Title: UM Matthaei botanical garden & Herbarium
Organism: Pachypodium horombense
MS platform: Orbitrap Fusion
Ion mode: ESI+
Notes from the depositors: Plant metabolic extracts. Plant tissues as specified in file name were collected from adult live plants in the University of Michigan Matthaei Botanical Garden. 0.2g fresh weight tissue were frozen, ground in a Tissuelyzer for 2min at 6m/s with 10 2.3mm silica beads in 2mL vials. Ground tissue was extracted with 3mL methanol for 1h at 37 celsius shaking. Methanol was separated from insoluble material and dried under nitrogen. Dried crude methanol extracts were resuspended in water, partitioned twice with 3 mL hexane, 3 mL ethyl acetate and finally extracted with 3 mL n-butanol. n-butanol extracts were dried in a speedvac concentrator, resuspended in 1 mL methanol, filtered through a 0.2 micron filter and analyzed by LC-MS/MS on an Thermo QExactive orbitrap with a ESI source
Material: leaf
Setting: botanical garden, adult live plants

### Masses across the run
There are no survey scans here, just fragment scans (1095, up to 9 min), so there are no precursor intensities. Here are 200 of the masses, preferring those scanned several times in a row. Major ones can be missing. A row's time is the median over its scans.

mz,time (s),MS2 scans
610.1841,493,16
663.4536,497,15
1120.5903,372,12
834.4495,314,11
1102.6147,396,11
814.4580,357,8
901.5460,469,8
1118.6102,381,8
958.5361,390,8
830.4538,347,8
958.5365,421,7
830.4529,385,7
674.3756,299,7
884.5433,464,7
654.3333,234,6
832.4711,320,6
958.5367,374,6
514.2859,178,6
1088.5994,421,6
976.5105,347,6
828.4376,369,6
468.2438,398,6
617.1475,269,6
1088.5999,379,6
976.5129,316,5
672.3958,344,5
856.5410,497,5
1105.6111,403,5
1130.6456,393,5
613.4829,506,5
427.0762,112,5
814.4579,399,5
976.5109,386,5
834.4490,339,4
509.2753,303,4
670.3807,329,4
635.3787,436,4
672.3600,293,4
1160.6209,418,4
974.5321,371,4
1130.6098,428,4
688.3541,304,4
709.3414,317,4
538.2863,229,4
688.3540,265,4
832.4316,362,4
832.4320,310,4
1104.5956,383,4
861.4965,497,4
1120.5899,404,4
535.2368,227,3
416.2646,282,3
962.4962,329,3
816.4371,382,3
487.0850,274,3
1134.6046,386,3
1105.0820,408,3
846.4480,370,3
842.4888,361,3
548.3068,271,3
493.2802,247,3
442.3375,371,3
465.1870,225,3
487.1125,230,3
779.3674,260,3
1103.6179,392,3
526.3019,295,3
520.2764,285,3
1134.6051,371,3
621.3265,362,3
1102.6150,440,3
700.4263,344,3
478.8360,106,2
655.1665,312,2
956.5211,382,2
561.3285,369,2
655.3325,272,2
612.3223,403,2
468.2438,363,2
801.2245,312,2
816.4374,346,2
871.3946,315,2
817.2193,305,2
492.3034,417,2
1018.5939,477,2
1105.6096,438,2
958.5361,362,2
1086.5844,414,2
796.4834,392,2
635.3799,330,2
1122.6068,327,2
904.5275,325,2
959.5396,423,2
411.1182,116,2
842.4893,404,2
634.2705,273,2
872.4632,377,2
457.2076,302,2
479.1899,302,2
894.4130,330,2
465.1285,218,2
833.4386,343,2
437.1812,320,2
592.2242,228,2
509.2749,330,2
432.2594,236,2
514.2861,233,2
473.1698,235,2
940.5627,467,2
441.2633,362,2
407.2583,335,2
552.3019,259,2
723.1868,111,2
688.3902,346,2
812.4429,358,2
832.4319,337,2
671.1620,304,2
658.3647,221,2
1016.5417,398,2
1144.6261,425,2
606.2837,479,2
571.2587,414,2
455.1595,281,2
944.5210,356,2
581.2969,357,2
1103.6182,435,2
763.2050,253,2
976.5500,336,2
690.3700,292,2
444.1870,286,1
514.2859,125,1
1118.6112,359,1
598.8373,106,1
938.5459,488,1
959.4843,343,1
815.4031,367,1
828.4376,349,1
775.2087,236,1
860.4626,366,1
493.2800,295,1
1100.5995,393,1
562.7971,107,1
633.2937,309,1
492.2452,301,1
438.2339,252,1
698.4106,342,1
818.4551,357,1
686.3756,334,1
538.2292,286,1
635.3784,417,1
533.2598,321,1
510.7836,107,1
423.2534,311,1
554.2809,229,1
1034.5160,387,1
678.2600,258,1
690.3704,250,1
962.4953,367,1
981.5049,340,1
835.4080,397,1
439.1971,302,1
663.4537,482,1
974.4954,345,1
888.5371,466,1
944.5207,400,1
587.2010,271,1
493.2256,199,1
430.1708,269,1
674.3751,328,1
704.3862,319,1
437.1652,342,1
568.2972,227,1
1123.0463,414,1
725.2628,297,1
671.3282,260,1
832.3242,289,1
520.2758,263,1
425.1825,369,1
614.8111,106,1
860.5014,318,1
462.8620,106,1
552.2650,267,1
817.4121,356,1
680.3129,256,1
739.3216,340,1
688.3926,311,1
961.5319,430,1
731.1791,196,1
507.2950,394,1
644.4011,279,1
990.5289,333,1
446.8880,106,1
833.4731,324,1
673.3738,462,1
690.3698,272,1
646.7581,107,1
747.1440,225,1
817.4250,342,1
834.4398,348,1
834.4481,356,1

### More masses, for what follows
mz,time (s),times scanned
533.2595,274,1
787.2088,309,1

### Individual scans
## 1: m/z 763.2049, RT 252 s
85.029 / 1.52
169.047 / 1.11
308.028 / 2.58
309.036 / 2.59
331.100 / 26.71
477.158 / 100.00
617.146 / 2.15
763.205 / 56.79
Clitorin, CC1OC(OCC2OC(Oc3c(-c4ccc(O)cc4)oc4cc(O)cc(O)c4c3=O)C(OC3OC(C)C(O)C(O)C3O)C(O)C2O)C(O)C(O)C1O or a close isomer (C33H40O19, [M+Na]+).
Peak assignments: m/z 331.100 C12H20NaO9+; m/z 477.158 C18H30NaO13+; m/z 763.205 C33H40NaO19+ (precursor)
Structure candidates for C33H40O19 [M+Na]+, most likely first: Clitorin, CC1OC(OCC2OC(Oc3c(-c4ccc(O)cc4)oc4cc(O)cc(O)c4c3=O)C(OC3OC(C)C(O)C(O)C3O)C(O)C2O)C(O)C(O)C1O: 0.22; CC1OC(OCC2OC(Oc3c(-c4ccc(O)cc4)oc4cc(O)cc(O)c4c3=O)C(O)C(OC3OC(C)C(O)C(O)C3O)C2O)C(O)C(O)C1O: 0.09; other: 0.69

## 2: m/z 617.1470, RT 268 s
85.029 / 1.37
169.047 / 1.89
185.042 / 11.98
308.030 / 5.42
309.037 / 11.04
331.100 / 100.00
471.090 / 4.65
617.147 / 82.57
[M+Na]+ of C27H30O15; probably kaempferol-3-O-rutinoside, CC1OC(OCC2OC(Oc3c(-c4ccc(O)cc4)oc4cc(O)cc(O)c4c3=O)C(O)C(O)C2O)C(O)C(O)C1O or a near isomer.
Peak assignments: m/z 185.042 C6H10NaO5+; m/z 309.037 C15H10NaO6+; m/z 331.100 C12H20NaO9+; m/z 471.090 C21H20NaO11+; m/z 617.147 C27H30NaO15+ (precursor)

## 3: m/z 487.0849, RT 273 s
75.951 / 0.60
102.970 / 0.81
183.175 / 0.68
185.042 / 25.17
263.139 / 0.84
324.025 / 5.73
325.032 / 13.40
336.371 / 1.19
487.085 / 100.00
[M+Na]+ of C21H20O12; a weak lead is Hyperoside, O=c1c(OC2OC(CO)C(O)C(O)C2O)c(-c2ccc(O)c(O)c2)oc2cc(O)cc(O)c12 or something close to it.
Peak assignments: m/z 185.042 C6H10NaO5+; m/z 324.025 C15H9NaO7+•; m/z 325.032 C15H10NaO7+; m/z 487.085 C21H20NaO12+ (precursor)

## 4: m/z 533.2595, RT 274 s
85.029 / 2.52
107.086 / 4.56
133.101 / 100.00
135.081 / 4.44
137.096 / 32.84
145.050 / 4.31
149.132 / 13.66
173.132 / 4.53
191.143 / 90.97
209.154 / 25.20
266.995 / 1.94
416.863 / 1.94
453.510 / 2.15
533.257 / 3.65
[M+H]+ of C25H40O12; a weak lead is CC1=CC(=O)CC(C)(C)C1C=CC(C)OC1OC(CO)C(O)C(O)C1OC1OC(CO)C(O)C(O)C1O or something close to it.
Peak assignments: m/z 107.086 C8H11+; m/z 133.101 C10H13+; m/z 135.081 C9H11O+; m/z 137.096 C9H13O+; m/z 145.050 C6H9O4+; m/z 149.132 C11H17+; m/z 173.132 C13H17+; m/z 191.143 C13H19O+; m/z 209.154 C13H21O2+; m/z 533.257 C25H41O12+ (precursor)
Structure candidates for C25H40O12 [M+H]+, most likely first: CC1=CC(=O)CC(C)(C)C1C=CC(C)OC1OC(CO)C(O)C(O)C1OC1OC(CO)C(O)C(O)C1O: 0.12; CC1=CC(=O)CC(C)(C)C1C=CC(C)OC1OC(COC2OC(CO)C(O)C(O)C2O)C(O)C(O)C1O: 0.11; other: 0.77

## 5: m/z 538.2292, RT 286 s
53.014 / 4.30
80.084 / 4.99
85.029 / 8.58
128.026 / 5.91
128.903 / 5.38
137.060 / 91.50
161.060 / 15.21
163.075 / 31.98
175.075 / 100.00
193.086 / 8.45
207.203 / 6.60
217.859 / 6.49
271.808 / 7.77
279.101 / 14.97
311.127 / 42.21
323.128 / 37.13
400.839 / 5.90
[M+NH4]+ of C26H32O11; a weak lead is COc1cc(C2Oc3c(OC)cc(C=CCO)cc3C2COC2OC(CO)C(O)C(O)C2O)ccc1O or something close to it. Class: 2-arylbenzofuran flavonoids.
Peak assignments: m/z 85.029 C4H5O2+; m/z 137.060 C8H9O2+; m/z 161.060 C10H9O2+; m/z 163.075 C10H11O2+; m/z 175.075 C11H11O2+; m/z 193.086 C11H13O3+; m/z 279.101 C18H15O3+; m/z 311.127 C19H19O4+

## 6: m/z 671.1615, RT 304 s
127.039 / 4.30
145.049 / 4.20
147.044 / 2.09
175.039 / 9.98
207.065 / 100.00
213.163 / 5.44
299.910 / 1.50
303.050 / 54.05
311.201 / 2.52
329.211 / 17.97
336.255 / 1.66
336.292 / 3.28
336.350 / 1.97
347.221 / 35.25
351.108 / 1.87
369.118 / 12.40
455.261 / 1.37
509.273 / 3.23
[M+H]+ of C32H30O16; a weak lead is COc1cc(C=CC(=O)OCC2OC(Oc3c(-c4ccc(O)c(O)c4)oc4cc(O)cc(O)c4c3=O)C(O)C(O)C2O)cc(OC)c1O or something close to it. Class: Flavonoids.
Peak assignments: m/z 127.039 C6H7O3+; m/z 145.049 C6H9O4+; m/z 175.039 C10H7O3+; m/z 207.065 C11H11O4+; m/z 213.163 C16H21+; m/z 303.050 C15H11O7+; m/z 369.118 C17H21O9+
Structure candidates for C32H30O16 [M+H]+, most likely first: COc1cc(C=CC(=O)OCC2OC(Oc3c(-c4ccc(O)c(O)c4)oc4cc(O)cc(O)c4c3=O)C(O)C(O)C2O)cc(OC)c1O: 0.28; COc1cc(C=CC(=O)OCC2OC(Oc3cc(O)c4c(=O)c(O)c(-c5ccc(O)c(O)c5)oc4c3)C(O)C(O)C2O)cc(OC)c1O (in silico): 0.07; COc1cc(C=CC(=O)OCC2OC(Oc3cc4oc(-c5ccc(O)c(O)c5)cc(=O)c4c(O)c3O)C(O)C(O)C2O)cc(OC)c1O (in silico): 0.04; other: 0.61

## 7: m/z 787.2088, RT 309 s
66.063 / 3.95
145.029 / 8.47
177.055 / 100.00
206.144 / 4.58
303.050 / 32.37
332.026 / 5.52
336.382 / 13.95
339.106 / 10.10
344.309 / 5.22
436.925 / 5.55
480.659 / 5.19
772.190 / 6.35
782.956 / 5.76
[M+H]+ of C37H38O19; a weak lead is COc1cc(C=CC(=O)OCC2(O)COC(OC3C(Oc4cc(O)c5c(=O)cc(-c6ccc(O)c(O)c6)oc5c4)OC(CO)C(O)C3O)C2O)cc(OC)c1O or something close to it. This scan alone may not settle the call.
Peak assignments: m/z 145.029 C9H5O2+; m/z 177.055 C10H9O3+; m/z 303.050 C15H11O7+
Structure candidates for C37H38O19 [M+H]+, most likely first: COc1cc(C=CC(=O)OCC2(O)COC(OC3C(Oc4cc(O)c5c(=O)cc(-c6ccc(O)c(O)c6)oc5c4)OC(CO)C(O)C3O)C2O)cc(OC)c1O: 0.40; other: 0.60

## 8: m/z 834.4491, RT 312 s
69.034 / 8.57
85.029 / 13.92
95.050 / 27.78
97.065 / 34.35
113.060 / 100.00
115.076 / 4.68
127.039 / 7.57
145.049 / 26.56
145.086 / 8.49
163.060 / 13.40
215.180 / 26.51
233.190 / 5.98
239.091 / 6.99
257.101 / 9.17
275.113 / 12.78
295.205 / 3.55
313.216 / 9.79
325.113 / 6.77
Ion C40H68NO17+, likely [M+NH4]+ of C40H64O17; structure open. Class: Steroids and steroid derivatives.
Peak assignments: m/z 69.034 C4H5O+; m/z 85.029 C4H5O2+; m/z 95.050 C6H7O+; m/z 97.065 C6H9O+; m/z 113.060 C6H9O2+; m/z 115.076 C6H11O2+; m/z 127.039 C6H7O3+; m/z 145.049 C6H9O4+; m/z 145.086 C7H13O3+; m/z 163.060 C6H11O5+; m/z 215.180 C16H23+; m/z 233.190 C16H25O+; m/z 239.091 C12H15O5+; m/z 257.101 C12H17O6+; m/z 275.113 C12H19O7+; m/z 313.216 C21H29O2+; m/z 325.113 C12H21O10+
Structure candidates for C40H64O17 [M+NH4]+, most likely first: COC1CC(OC2CCC3(C)C(=CCC4C3CCC3(C)C(C(=O)CO)CCC43O)C2)OC(C)C1OC1OC(COC2OC(CO)C(O)C(O)C2O)C(O)C(O)C1O (in silico): 0.09; COC1CC(OC2CCC3(C)C(=CCC4C3CCC3(C)C(O)(C(C)=O)CCC43O)C2)OC(C)C1OC1OC(COC2OC(CO)C(O)C(O)C2O)C(O)C(O)C1O (in silico): 0.03; other: 0.88

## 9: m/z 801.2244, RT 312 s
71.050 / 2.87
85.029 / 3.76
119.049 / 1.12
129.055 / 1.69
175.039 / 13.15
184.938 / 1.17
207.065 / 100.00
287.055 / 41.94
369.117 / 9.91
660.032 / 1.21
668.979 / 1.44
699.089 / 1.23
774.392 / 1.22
[M+H]+ of C38H40O19; a weak lead is COc1cc(C=CC(=O)OC2C(Oc3c(-c4ccc(O)cc4)oc4cc(O)cc(O)c4c3=O)OC(COC3OC(C)C(O)C(O)C3O)C(O)C2O)cc(OC)c1O or something close to it.
Peak assignments: m/z 175.039 C10H7O3+; m/z 207.065 C11H11O4+; m/z 287.055 C15H11O6+; m/z 369.117 C17H21O9+
Structure candidates for C38H40O19 [M+H]+, most likely first: COc1cc(C=CC(=O)OC2C(Oc3c(-c4ccc(O)cc4)oc4cc(O)cc(O)c4c3=O)OC(COC3OC(C)C(O)C(O)C3O)C(O)C2O)cc(OC)c1O: 0.35; COc1cc(C=CC(=O)OCC2OC(Oc3c(-c4ccc(O)cc4)oc4cc(OC5OC(C)C(O)C(O)C5O)cc(O)c4c3=O)C(O)C(O)C2O)cc(OC)c1O: 0.05; other: 0.60

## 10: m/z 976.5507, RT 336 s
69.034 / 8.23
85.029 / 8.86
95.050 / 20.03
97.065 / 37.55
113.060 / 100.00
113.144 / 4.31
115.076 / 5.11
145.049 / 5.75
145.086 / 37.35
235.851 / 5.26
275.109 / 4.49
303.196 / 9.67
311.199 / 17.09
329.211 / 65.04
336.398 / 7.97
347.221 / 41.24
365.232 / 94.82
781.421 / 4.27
[M+NH4]+ of C48H78O19; a weak lead is COC1CC(OC2CCC3(C)C(=CCC4(O)C3CC(O)C3(C)C(C(C)=O)CCC43O)C2)OC(C)C1OC1CC(OC)C(OC2CC(OC)C(OC3OC(CO)C(O)C(O)C3O)C(C)O2)C(C)O1 or something close to it. Class: Steroids and steroid derivatives.
Peak assignments: m/z 69.034 C4H5O+; m/z 85.029 C4H5O2+; m/z 95.050 C6H7O+; m/z 97.065 C6H9O+; m/z 113.060 C6H9O2+; m/z 115.076 C6H11O2+; m/z 145.049 C6H9O4+; m/z 145.086 C7H13O3+; m/z 303.196 C19H27O3+; m/z 329.211 C21H29O3+; m/z 347.221 C21H31O4+; m/z 365.232 C21H33O5+; m/z 781.421 C37H65O17+

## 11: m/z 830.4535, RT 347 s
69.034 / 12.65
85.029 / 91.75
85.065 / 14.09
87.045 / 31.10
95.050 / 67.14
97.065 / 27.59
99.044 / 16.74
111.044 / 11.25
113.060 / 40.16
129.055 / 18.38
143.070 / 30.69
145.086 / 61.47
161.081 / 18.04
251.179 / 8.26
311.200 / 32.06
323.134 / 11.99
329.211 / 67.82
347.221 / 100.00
Ion C41H68NO16+, likely [M+NH4]+ of C41H64O16; structure open.
Peak assignments: m/z 69.034 C4H5O+; m/z 85.029 C4H5O2+; m/z 85.065 C5H9O+; m/z 87.045 C4H7O2+; m/z 95.050 C6H7O+; m/z 97.065 C6H9O+; m/z 99.044 C5H7O2+; m/z 111.044 C6H7O2+; m/z 113.060 C6H9O2+; m/z 129.055 C6H9O3+; m/z 143.070 C7H11O3+; m/z 145.086 C7H13O3+; m/z 161.081 C7H13O4+; m/z 251.179 C19H23+; m/z 311.200 C21H27O2+; m/z 323.134 C13H23O9+; m/z 329.211 C21H29O3+; m/z 347.221 C21H31O4+

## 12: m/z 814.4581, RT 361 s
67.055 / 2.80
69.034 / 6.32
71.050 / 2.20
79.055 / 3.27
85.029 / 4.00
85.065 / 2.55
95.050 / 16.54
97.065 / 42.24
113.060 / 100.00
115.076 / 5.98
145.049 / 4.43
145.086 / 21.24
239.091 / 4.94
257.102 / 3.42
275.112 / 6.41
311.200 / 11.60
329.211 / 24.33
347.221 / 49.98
Ion C41H68NO15+, likely [M+NH4]+ of C41H64O15; structure open.
Peak assignments: m/z 69.034 C4H5O+; m/z 85.029 C4H5O2+; m/z 95.050 C6H7O+; m/z 97.065 C6H9O+; m/z 113.060 C6H9O2+; m/z 115.076 C6H11O2+; m/z 145.049 C6H9O4+; m/z 145.086 C7H13O3+; m/z 239.091 C12H15O5+; m/z 275.112 C12H19O7+; m/z 311.200 C21H27O2+; m/z 329.211 C21H29O3+; m/z 347.221 C21H31O4+

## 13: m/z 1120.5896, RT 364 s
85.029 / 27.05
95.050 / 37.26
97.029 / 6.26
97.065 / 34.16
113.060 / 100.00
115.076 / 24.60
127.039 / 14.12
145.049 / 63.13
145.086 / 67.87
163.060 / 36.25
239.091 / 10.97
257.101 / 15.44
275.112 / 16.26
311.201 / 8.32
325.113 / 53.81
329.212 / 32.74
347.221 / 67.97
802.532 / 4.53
Ion C54H90NO23+, likely [M+NH4]+ of C54H86O23; structure open.
Peak assignments: m/z 85.029 C4H5O2+; m/z 95.050 C6H7O+; m/z 97.029 C5H5O2+; m/z 97.065 C6H9O+; m/z 113.060 C6H9O2+; m/z 115.076 C6H11O2+; m/z 127.039 C6H7O3+; m/z 145.049 C6H9O4+; m/z 145.086 C7H13O3+; m/z 163.060 C6H11O5+; m/z 239.091 C12H15O5+; m/z 257.101 C12H17O6+; m/z 275.112 C12H19O7+; m/z 311.201 C21H27O2+; m/z 325.113 C12H21O10+; m/z 329.212 C21H29O3+; m/z 347.221 C21H31O4+; m/z 802.532 C42H76NO13+
Structure candidates for C54H86O23 [M+NH4]+, most likely first: COC1CC(OC2CCC3(C)C(=CCC4C3CCC3(C)C5C6COC5(C)OC43O6)C2)OC(C)C1OC1CC(OC)C(OC2CC(OC)C(OC3OC(COC4OC(CO)C(O)C(O)C4O)C(O)C(O)C3O)C(C)O2)C(C)O1 (in silico): 0.06; COC1CC(OC2CCC3(C)C(=CCC4C3CCC3(C)C5C6COC5(C)OC43O6)C2)OC(C)C1OC1CC(OC)C(OC2CC(OC)C(OC3OC(CO)C(OC4OC(CO)C(O)C(O)C4O)C(O)C3O)C(C)O2)C(C)O1 (in silico): 0.04; other: 0.90

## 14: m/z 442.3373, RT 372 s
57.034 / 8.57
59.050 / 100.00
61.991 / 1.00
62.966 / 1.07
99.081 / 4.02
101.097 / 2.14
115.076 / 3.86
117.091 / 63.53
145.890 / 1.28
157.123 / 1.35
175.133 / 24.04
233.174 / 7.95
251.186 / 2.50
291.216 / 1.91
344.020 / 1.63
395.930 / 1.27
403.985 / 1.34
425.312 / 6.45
[M+NH4]+ of C21H44O8, probably PPG (7), CC(O)COC(C)COC(C)COC(C)COC(C)COC(C)COC(C)CO.
Peak assignments: m/z 57.034 C3H5O+; m/z 59.050 C3H7O+; m/z 99.081 C6H11O+; m/z 117.091 C6H13O2+; m/z 175.133 C9H19O3+; m/z 233.174 C12H25O4+; m/z 425.312 C21H45O8+ loss of NH3
Structure candidates for C21H44O8 [M+NH4]+, most likely first: PPG (7), CC(O)COC(C)COC(C)COC(C)COC(C)COC(C)COC(C)CO: 0.86; CC(O)COCC(C)OCC(C)OCC(C)OCC(C)OCC(C)OCC(C)O: 0.03; other: 0.11

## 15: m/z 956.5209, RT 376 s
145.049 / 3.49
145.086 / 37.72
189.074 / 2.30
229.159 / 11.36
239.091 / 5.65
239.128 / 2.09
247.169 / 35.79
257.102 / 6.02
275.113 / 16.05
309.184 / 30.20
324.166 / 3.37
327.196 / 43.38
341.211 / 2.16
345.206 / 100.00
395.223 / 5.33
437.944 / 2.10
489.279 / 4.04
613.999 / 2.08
[M+NH4]+ of C48H74O18; a weak lead is COC1CC(OC2CC3=CCC4C(=O)C(C)(c5ccoc5C)CCC4C3(C)CC2O)OC(C)C1OC1CC(OC)C(OC2CC(OC)C(OC3OC(CO)C(O)C(O)C3O)C(C)O2)C(C)O1 or something close to it.
Peak assignments: m/z 145.086 C7H13O3+; m/z 229.159 C16H21O+; m/z 239.091 C12H15O5+; m/z 247.169 C16H23O2+; m/z 257.102 C12H17O6+; m/z 275.113 C12H19O7+; m/z 309.184 C21H25O2+; m/z 327.196 C21H27O3+; m/z 345.206 C21H29O4+; m/z 395.223 C25H31O4+; m/z 489.279 C35H37O2+
Structure candidates for C48H74O18 [M+NH4]+, most likely first: COC1CC(OC2CC3=CCC4C(=O)C(C)(c5ccoc5C)CCC4C3(C)CC2O)OC(C)C1OC1CC(OC)C(OC2CC(OC)C(OC3OC(CO)C(O)C(O)C3O)C(C)O2)C(C)O1: 0.22; other: 0.78

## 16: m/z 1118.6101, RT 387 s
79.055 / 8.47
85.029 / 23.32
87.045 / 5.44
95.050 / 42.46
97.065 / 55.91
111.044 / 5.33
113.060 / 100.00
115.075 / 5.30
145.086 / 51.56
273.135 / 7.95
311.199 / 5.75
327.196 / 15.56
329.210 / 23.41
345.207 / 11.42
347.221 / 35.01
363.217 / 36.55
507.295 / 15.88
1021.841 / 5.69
Ion C55H92NO22+, likely [M+NH4]+ of C55H88O22; structure open.
Peak assignments: m/z 79.055 C6H7+; m/z 85.029 C4H5O2+; m/z 87.045 C4H7O2+; m/z 95.050 C6H7O+; m/z 97.065 C6H9O+; m/z 111.044 C6H7O2+; m/z 113.060 C6H9O2+; m/z 115.075 C6H11O2+; m/z 145.086 C7H13O3+; m/z 273.135 C13H21O6+; m/z 327.196 C21H27O3+; m/z 329.210 C21H29O3+; m/z 345.207 C21H29O4+; m/z 347.221 C21H31O4+; m/z 363.217 C21H31O5+; m/z 507.295 C28H43O8+
Structure candidates for C55H88O22 [M+NH4]+, most likely first: COC1CC(OC2CCC3(C)C(=CCC45OC(C)C6CC(O)C(=O)C6(C)C(CC43)O5)C2)OC(C)C1OC1CC(OC)C(OC2CC(OC)C(OC3CC(OC)C(OC4OC(CO)C(O)C(O)C4O)C(C)O3)C(C)O2)C(C)O1 (in silico): 0.13; COC1CC(OOC2CCC3(C)C(=CCC45OC(C)C6CCC(=O)C6(C)C(CC43)O5)C2)OC(C)C1OC1CC(OC)C(OC2CC(OC)C(OC3CC(OC)C(OC4OC(CO)C(O)C(O)C4O)C(C)O3)C(C)O2)C(C)O1: 0.07; COC1CC(OC2C(C)OC(C3CCC4(CO)C(=CCC5C4CCC4(C)C6C7COC6(C)OC54O7)C3)CC2OC)OC(C)C1OC1CC(OC)C(OC2OC(C)C(OC3OC(CO)C(O)C(O)C3O)C(OC)C2O)C(C)O1: 0.05; COC1CC(OC2CCC3(CO)C(=CCC4C3CCC3(C)C5C6COC5(C)OC43O6)C2)OC(C)C1OC1CC(OC)C(OC2CC(OC)C(OC3CC(OC)C(OC4OC(CO)C(O)C(O)C4O)C(C)O3)C(C)O2)C(C)O1 (in silico): 0.04; other: 0.71

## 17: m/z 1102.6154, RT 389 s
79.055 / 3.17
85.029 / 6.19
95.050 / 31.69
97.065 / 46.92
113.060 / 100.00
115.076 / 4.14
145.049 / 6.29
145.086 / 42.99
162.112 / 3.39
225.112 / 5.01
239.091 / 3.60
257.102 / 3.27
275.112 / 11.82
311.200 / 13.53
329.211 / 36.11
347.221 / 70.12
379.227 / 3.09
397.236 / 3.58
Ion C55H92NO21+, likely [M+NH4]+ of C55H88O21; structure open.
Peak assignments: m/z 85.029 C4H5O2+; m/z 95.050 C6H7O+; m/z 97.065 C6H9O+; m/z 113.060 C6H9O2+; m/z 115.076 C6H11O2+; m/z 145.049 C6H9O4+; m/z 145.086 C7H13O3+; m/z 225.112 C12H17O4+; m/z 275.112 C12H19O7+; m/z 311.200 C21H27O2+; m/z 329.211 C21H29O3+; m/z 347.221 C21H31O4+
Structure candidates for C55H88O21 [M+NH4]+, most likely first: COC1CC(OC2CCC3(C)C(=CCC45OC(C)C6CCC(=O)C6(C)C(CC43)O5)C2)OC(C)C1OC1CC(OC)C(OC2CC(OC)C(OC3CC(OC)C(OC4OC(CO)C(O)C(O)C4O)C(C)O3)C(C)O2)C(C)O1: 0.13; other: 0.87

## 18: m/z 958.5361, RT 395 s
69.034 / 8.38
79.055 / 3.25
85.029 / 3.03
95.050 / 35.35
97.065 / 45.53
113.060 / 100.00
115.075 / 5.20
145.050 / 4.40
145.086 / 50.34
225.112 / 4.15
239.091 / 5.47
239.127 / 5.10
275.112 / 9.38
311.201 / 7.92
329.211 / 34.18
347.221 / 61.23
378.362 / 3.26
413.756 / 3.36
Ion C48H80NO18+, likely [M+NH4]+ of C48H76O18; structure open.
Peak assignments: m/z 69.034 C4H5O+; m/z 95.050 C6H7O+; m/z 97.065 C6H9O+; m/z 113.060 C6H9O2+; m/z 115.075 C6H11O2+; m/z 145.050 C6H9O4+; m/z 145.086 C7H13O3+; m/z 225.112 C12H17O4+; m/z 239.091 C12H15O5+; m/z 239.127 C13H19O4+; m/z 275.112 C12H19O7+; m/z 311.201 C21H27O2+; m/z 329.211 C21H29O3+; m/z 347.221 C21H31O4+
Structure candidates for C48H76O18 [M+NH4]+, most likely first: COC1CC(OC2CCC3(C)C(=CCC4C3CCC3(C)C5C6COC5(C)OC43O6)C2)OC(C)C1OC1CC(OC)C(OC2CC(OC)C(OC3OC(CO)C(O)C(O)C3O)C(C)O2)C(C)O1 (in silico): 0.09; COC1CC(OC2CCC3(C)C(=CCC45OC(C)C6CCC(=O)C6(C)C(CC43)O5)C2)OC(C)C1OC1CC(OC)C(OC2CC(OC)C(OC3OC(CO)C(O)C(O)C3O)C(C)O2)C(C)O1 (in silico): 0.07; other: 0.84

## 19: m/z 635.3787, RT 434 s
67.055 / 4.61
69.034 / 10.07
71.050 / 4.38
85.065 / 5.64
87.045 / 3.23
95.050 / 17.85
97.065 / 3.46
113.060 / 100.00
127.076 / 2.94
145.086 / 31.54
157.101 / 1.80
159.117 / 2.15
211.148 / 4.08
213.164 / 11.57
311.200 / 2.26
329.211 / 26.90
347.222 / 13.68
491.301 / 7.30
[M+H]+ of C35H54O10; a weak lead is COC1CC(OC2C(C)OC(OC3CCC4(C)C(=CCC5C4CCC46C(=O)OC(C)C4CCC56O)C3)CC2OC)OC(C)C1O or something close to it. Class: Steroids and steroid derivatives.
Peak assignments: m/z 67.055 C5H7+; m/z 69.034 C4H5O+; m/z 71.050 C4H7O+; m/z 85.065 C5H9O+; m/z 95.050 C6H7O+; m/z 113.060 C6H9O2+; m/z 145.086 C7H13O3+; m/z 211.148 C16H19+; m/z 213.164 C16H21+; m/z 329.211 C21H29O3+; m/z 347.222 C21H31O4+; m/z 491.301 C28H43O7+
Structure candidates for C35H54O10 [M+H]+, most likely first: COC1CC(OC2C(C)OC(OC3CCC4(C)C(=CCC5C4CCC46C(=O)OC(C)C4CCC56O)C3)CC2OC)OC(C)C1O: 0.48; other: 0.52

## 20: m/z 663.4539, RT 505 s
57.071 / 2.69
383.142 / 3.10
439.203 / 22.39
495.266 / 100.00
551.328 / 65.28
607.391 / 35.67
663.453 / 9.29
Level 2: Tris(2,4-di-tert-butylphenyl)phosphate | C42H63O4P | [M+H]+ | CC(C)(C)c1ccc(OP(=O)(Oc2ccc(C(C)(C)C)cc2C(C)(C)C)Oc2ccc(C(C)(C)C)cc2C(C)(C)C)c(C(C)(C)C)c1.
Peak assignments: m/z 383.142 C22H24O4P+; m/z 439.203 C26H32O4P+; m/z 495.266 C30H40O4P+; m/z 551.328 C34H48O4P+; m/z 607.391 C38H56O4P+ loss of C4H8; m/z 663.453 C42H64O4P+ (precursor)

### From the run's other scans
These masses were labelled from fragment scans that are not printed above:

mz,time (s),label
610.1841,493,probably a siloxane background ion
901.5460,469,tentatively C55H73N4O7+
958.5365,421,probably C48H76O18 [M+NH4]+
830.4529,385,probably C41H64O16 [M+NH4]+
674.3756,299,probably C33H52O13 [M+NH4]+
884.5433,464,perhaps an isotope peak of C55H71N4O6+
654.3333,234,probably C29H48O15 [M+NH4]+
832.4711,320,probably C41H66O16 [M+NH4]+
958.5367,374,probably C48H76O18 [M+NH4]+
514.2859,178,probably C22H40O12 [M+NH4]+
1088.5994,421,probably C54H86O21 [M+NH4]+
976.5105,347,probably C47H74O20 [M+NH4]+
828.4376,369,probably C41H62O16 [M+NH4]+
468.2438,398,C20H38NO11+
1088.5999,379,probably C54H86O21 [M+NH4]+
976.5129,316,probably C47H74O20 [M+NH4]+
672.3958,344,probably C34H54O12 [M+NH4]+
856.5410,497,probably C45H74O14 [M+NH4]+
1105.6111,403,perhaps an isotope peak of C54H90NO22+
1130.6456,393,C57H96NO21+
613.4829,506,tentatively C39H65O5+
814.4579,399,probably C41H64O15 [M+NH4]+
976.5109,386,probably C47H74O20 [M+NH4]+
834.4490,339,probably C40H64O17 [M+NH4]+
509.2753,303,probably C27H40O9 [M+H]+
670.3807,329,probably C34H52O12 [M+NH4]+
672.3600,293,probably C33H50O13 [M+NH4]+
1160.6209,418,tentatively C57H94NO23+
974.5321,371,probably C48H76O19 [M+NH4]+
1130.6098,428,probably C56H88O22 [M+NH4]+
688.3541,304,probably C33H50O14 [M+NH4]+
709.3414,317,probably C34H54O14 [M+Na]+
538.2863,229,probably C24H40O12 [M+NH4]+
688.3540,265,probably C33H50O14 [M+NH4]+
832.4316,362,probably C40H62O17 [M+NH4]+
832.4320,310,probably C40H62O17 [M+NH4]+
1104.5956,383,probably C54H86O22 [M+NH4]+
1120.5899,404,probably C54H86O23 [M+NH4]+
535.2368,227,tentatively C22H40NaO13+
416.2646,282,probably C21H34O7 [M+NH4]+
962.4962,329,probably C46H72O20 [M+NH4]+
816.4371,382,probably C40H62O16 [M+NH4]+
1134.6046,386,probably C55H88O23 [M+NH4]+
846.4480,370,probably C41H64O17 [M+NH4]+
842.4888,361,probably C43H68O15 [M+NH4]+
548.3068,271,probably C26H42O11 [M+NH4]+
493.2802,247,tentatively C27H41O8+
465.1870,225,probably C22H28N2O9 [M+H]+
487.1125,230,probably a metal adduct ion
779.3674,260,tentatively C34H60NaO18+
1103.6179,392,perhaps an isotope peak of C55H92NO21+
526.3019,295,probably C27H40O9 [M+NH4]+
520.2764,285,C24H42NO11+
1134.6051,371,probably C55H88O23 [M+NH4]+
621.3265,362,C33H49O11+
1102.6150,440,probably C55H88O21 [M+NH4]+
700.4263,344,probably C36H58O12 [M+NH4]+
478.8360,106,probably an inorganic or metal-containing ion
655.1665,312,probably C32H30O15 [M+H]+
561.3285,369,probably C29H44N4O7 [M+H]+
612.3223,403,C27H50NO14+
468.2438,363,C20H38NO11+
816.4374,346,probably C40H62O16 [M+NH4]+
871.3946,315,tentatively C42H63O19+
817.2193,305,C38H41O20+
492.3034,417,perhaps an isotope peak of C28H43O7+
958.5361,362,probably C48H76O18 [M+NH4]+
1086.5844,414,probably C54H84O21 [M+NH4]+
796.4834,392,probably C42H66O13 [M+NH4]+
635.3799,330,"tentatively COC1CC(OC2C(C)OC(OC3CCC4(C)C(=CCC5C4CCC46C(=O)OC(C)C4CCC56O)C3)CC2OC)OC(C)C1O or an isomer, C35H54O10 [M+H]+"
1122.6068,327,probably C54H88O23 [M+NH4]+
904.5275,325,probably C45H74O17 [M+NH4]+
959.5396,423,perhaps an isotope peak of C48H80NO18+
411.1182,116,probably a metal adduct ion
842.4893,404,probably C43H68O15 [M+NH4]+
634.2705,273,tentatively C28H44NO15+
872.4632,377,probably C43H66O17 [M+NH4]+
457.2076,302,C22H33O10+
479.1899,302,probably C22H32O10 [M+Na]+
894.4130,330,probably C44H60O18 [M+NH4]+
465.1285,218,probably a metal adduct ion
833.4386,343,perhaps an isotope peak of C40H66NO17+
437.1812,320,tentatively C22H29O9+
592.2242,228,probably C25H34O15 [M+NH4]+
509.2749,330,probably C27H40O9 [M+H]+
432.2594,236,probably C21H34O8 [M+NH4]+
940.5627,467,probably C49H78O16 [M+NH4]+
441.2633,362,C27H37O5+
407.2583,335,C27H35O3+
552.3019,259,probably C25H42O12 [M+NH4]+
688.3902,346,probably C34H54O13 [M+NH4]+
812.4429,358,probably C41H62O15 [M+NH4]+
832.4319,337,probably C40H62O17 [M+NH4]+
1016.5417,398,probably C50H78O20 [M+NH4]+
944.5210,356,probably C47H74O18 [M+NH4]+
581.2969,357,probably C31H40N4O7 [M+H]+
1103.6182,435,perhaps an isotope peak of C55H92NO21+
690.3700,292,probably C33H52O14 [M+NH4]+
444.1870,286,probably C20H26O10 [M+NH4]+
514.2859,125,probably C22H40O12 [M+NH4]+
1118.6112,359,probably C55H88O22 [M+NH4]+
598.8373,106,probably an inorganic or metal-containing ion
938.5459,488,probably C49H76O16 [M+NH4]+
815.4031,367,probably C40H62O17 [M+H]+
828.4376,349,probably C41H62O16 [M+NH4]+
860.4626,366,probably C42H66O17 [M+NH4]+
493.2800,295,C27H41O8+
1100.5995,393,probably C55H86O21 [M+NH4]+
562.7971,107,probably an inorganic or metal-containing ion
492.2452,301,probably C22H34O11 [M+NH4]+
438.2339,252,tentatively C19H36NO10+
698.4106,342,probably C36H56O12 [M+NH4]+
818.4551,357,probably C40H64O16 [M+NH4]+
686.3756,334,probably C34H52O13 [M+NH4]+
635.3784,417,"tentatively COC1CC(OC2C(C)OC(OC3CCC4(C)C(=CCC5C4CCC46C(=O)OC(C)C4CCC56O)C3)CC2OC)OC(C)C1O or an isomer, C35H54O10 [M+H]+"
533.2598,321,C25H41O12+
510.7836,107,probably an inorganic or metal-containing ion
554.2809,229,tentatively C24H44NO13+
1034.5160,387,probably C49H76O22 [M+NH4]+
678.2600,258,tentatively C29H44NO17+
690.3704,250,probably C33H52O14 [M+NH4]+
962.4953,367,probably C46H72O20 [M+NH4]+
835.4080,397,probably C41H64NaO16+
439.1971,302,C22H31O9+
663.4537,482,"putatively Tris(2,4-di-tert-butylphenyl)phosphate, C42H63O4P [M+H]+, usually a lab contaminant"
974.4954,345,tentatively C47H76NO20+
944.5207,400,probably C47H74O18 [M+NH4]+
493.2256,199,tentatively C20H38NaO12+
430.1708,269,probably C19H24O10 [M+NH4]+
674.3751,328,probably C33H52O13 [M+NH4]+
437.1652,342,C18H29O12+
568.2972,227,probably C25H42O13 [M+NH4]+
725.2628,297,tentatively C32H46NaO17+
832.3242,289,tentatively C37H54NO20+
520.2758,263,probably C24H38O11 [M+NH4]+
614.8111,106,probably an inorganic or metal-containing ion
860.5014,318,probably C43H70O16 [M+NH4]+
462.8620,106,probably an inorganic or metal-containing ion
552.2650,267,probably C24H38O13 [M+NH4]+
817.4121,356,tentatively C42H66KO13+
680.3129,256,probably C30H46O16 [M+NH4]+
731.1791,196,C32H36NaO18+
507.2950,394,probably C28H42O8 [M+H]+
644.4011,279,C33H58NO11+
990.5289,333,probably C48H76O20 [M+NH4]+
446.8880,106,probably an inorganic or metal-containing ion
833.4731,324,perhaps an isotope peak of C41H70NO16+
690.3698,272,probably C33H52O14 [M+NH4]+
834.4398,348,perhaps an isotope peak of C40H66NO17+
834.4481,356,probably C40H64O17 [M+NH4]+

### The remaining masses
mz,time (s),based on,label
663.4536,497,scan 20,"putatively Tris(2,4-di-tert-butylphenyl)phosphate, C42H63O4P [M+H]+, usually a lab contaminant"
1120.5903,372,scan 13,probably C54H86O23 [M+NH4]+
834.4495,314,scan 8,probably C40H64O17 [M+NH4]+
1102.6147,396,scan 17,probably C55H88O21 [M+NH4]+
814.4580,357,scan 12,probably C41H64O15 [M+NH4]+
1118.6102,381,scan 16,probably C55H88O22 [M+NH4]+
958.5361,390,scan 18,probably C48H76O18 [M+NH4]+
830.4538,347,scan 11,probably C41H64O16 [M+NH4]+
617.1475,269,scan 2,"likely kaempferol-3-O-rutinoside or an isomer, C27H30O15 [M+Na]+"
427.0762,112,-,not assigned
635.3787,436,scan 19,"tentatively COC1CC(OC2C(C)OC(OC3CCC4(C)C(=CCC5C4CCC46C(=O)OC(C)C4CCC56O)C3)CC2OC)OC(C)C1O or an isomer, C35H54O10 [M+H]+"
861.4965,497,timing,probably [M+Na]+ of the molecule that gives 856.5410 (C45H74O14)
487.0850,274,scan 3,"tentatively Hyperoside or an isomer, C21H20O12 [M+Na]+"
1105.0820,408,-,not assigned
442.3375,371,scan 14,"likely PPG (7), C21H44O8 [M+NH4]+, usually a lab contaminant"
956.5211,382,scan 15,"tentatively COC1CC(OC2CC3=CCC4C(=O)C(C)(c5ccoc5C)CCC4C3(C)CC2O)OC(C)C1OC1CC(OC)C(OC2CC(OC)C(OC3OC(CO)C(O)C(O)C3O)C(C)O2)C(C)O1 or an isomer, C48H74O18 [M+NH4]+"
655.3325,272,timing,probably [M+H-H2O]+ of the molecule that gives 690.3698 (C33H52O14)
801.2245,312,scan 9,"tentatively COc1cc(C=CC(=O)OC2C(Oc3c(-c4ccc(O)cc4)oc4cc(O)cc(O)c4c3=O)OC(COC3OC(C)C(O)C(O)C3O)C(O)C2O)cc(OC)c1O or an isomer, C38H40O19 [M+H]+"
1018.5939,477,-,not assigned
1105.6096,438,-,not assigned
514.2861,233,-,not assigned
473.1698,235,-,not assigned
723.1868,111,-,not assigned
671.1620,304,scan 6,"tentatively COc1cc(C=CC(=O)OCC2OC(Oc3c(-c4ccc(O)c(O)c4)oc4cc(O)cc(O)c4c3=O)C(O)C(O)C2O)cc(OC)c1O or an isomer, C32H30O16 [M+H]+"
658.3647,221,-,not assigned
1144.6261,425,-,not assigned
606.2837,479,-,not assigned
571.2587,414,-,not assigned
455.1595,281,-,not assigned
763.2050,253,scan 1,"Clitorin or an isomer, C33H40O19 [M+Na]+"
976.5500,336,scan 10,"tentatively COC1CC(OC2CCC3(C)C(=CCC4(O)C3CC(O)C3(C)C(C(C)=O)CCC43O)C2)OC(C)C1OC1CC(OC)C(OC2CC(OC)C(OC3OC(CO)C(O)C(O)C3O)C(C)O2)C(C)O1 or an isomer, C48H78O19 [M+NH4]+"
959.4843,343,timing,probably [M+H]+ of the molecule that gives 976.5105 (C47H74O20)
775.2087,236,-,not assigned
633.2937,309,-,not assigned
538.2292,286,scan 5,"tentatively COc1cc(C2Oc3c(OC)cc(C=CCO)cc3C2COC2OC(CO)C(O)C(O)C2O)ccc1O or an isomer, C26H32O11 [M+NH4]+"
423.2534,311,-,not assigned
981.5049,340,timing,probably [M+Na]+ of the molecule that gives 976.5500 (C48H78O19)
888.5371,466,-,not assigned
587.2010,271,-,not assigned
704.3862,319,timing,probably [M+NH4]+ of the molecule that gives 709.3414 (C34H54O14)
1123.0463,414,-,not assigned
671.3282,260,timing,probably [M+H]+ of the molecule that gives 688.3540 (C33H50O14)
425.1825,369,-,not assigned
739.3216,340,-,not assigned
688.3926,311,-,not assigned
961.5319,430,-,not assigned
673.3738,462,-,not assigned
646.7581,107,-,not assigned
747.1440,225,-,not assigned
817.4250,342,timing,probably [M+H]+ of the molecule that gives 834.4490 (C40H64O17)
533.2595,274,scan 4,"tentatively CC1=CC(=O)CC(C)(C)C1C=CC(C)OC1OC(CO)C(O)C(O)C1OC1OC(CO)C(O)C(O)C1O or an isomer, C25H40O12 [M+H]+"
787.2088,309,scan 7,"tentatively COc1cc(C=CC(=O)OCC2(O)COC(OC3C(Oc4cc(O)c5c(=O)cc(-c6ccc(O)c(O)c6)oc5c4)OC(CO)C(O)C3O)C2O)cc(OC)c1O or an isomer, C37H38O19 [M+H]+"

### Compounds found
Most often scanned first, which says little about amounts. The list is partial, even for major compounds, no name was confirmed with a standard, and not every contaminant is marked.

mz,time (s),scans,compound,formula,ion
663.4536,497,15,"putatively Tris(2,4-di-tert-butylphenyl)phosphate, usually a lab contaminant",C42H63O4P,[M+H]+
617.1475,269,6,likely kaempferol-3-O-rutinoside or an isomer,C27H30O15,[M+Na]+
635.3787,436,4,tentatively COC1CC(OC2C(C)OC(OC3CCC4(C)C(=CCC5C4CCC46C(=O)OC(C)C4CCC56O)C3)CC2OC)OC(C)C1O or an isomer,C35H54O10,[M+H]+
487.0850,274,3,tentatively Hyperoside or an isomer,C21H20O12,[M+Na]+
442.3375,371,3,"likely PPG (7), usually a lab contaminant",C21H44O8,[M+NH4]+
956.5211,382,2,tentatively COC1CC(OC2CC3=CCC4C(=O)C(C)(c5ccoc5C)CCC4C3(C)CC2O)OC(C)C1OC1CC(OC)C(OC2CC(OC)C(OC3OC(CO)C(O)C(O)C3O)C(C)O2)C(C)O1 or an isomer,C48H74O18,[M+NH4]+
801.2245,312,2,tentatively COc1cc(C=CC(=O)OC2C(Oc3c(-c4ccc(O)cc4)oc4cc(O)cc(O)c4c3=O)OC(COC3OC(C)C(O)C(O)C3O)C(O)C2O)cc(OC)c1O or an isomer,C38H40O19,[M+H]+
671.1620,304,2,tentatively COc1cc(C=CC(=O)OCC2OC(Oc3c(-c4ccc(O)c(O)c4)oc4cc(O)cc(O)c4c3=O)C(O)C(O)C2O)cc(OC)c1O or an isomer,C32H30O16,[M+H]+
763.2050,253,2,Clitorin or an isomer,C33H40O19,[M+Na]+
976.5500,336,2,tentatively COC1CC(OC2CCC3(C)C(=CCC4(O)C3CC(O)C3(C)C(C(C)=O)CCC43O)C2)OC(C)C1OC1CC(OC)C(OC2CC(OC)C(OC3OC(CO)C(O)C(O)C3O)C(C)O2)C(C)O1 or an isomer,C48H78O19,[M+NH4]+
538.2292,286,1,tentatively COc1cc(C2Oc3c(OC)cc(C=CCO)cc3C2COC2OC(CO)C(O)C(O)C2O)ccc1O or an isomer,C26H32O11,[M+NH4]+
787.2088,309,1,tentatively COc1cc(C=CC(=O)OCC2(O)COC(OC3C(Oc4cc(O)c5c(=O)cc(-c6ccc(O)c(O)c6)oc5c4)OC(CO)C(O)C3O)C2O)cc(OC)c1O or an isomer,C37H38O19,[M+H]+
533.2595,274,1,tentatively CC1=CC(=O)CC(C)(C)C1C=CC(C)OC1OC(CO)C(O)C(O)C1OC1OC(CO)C(O)C(O)C1O or an isomer,C25H40O12,[M+H]+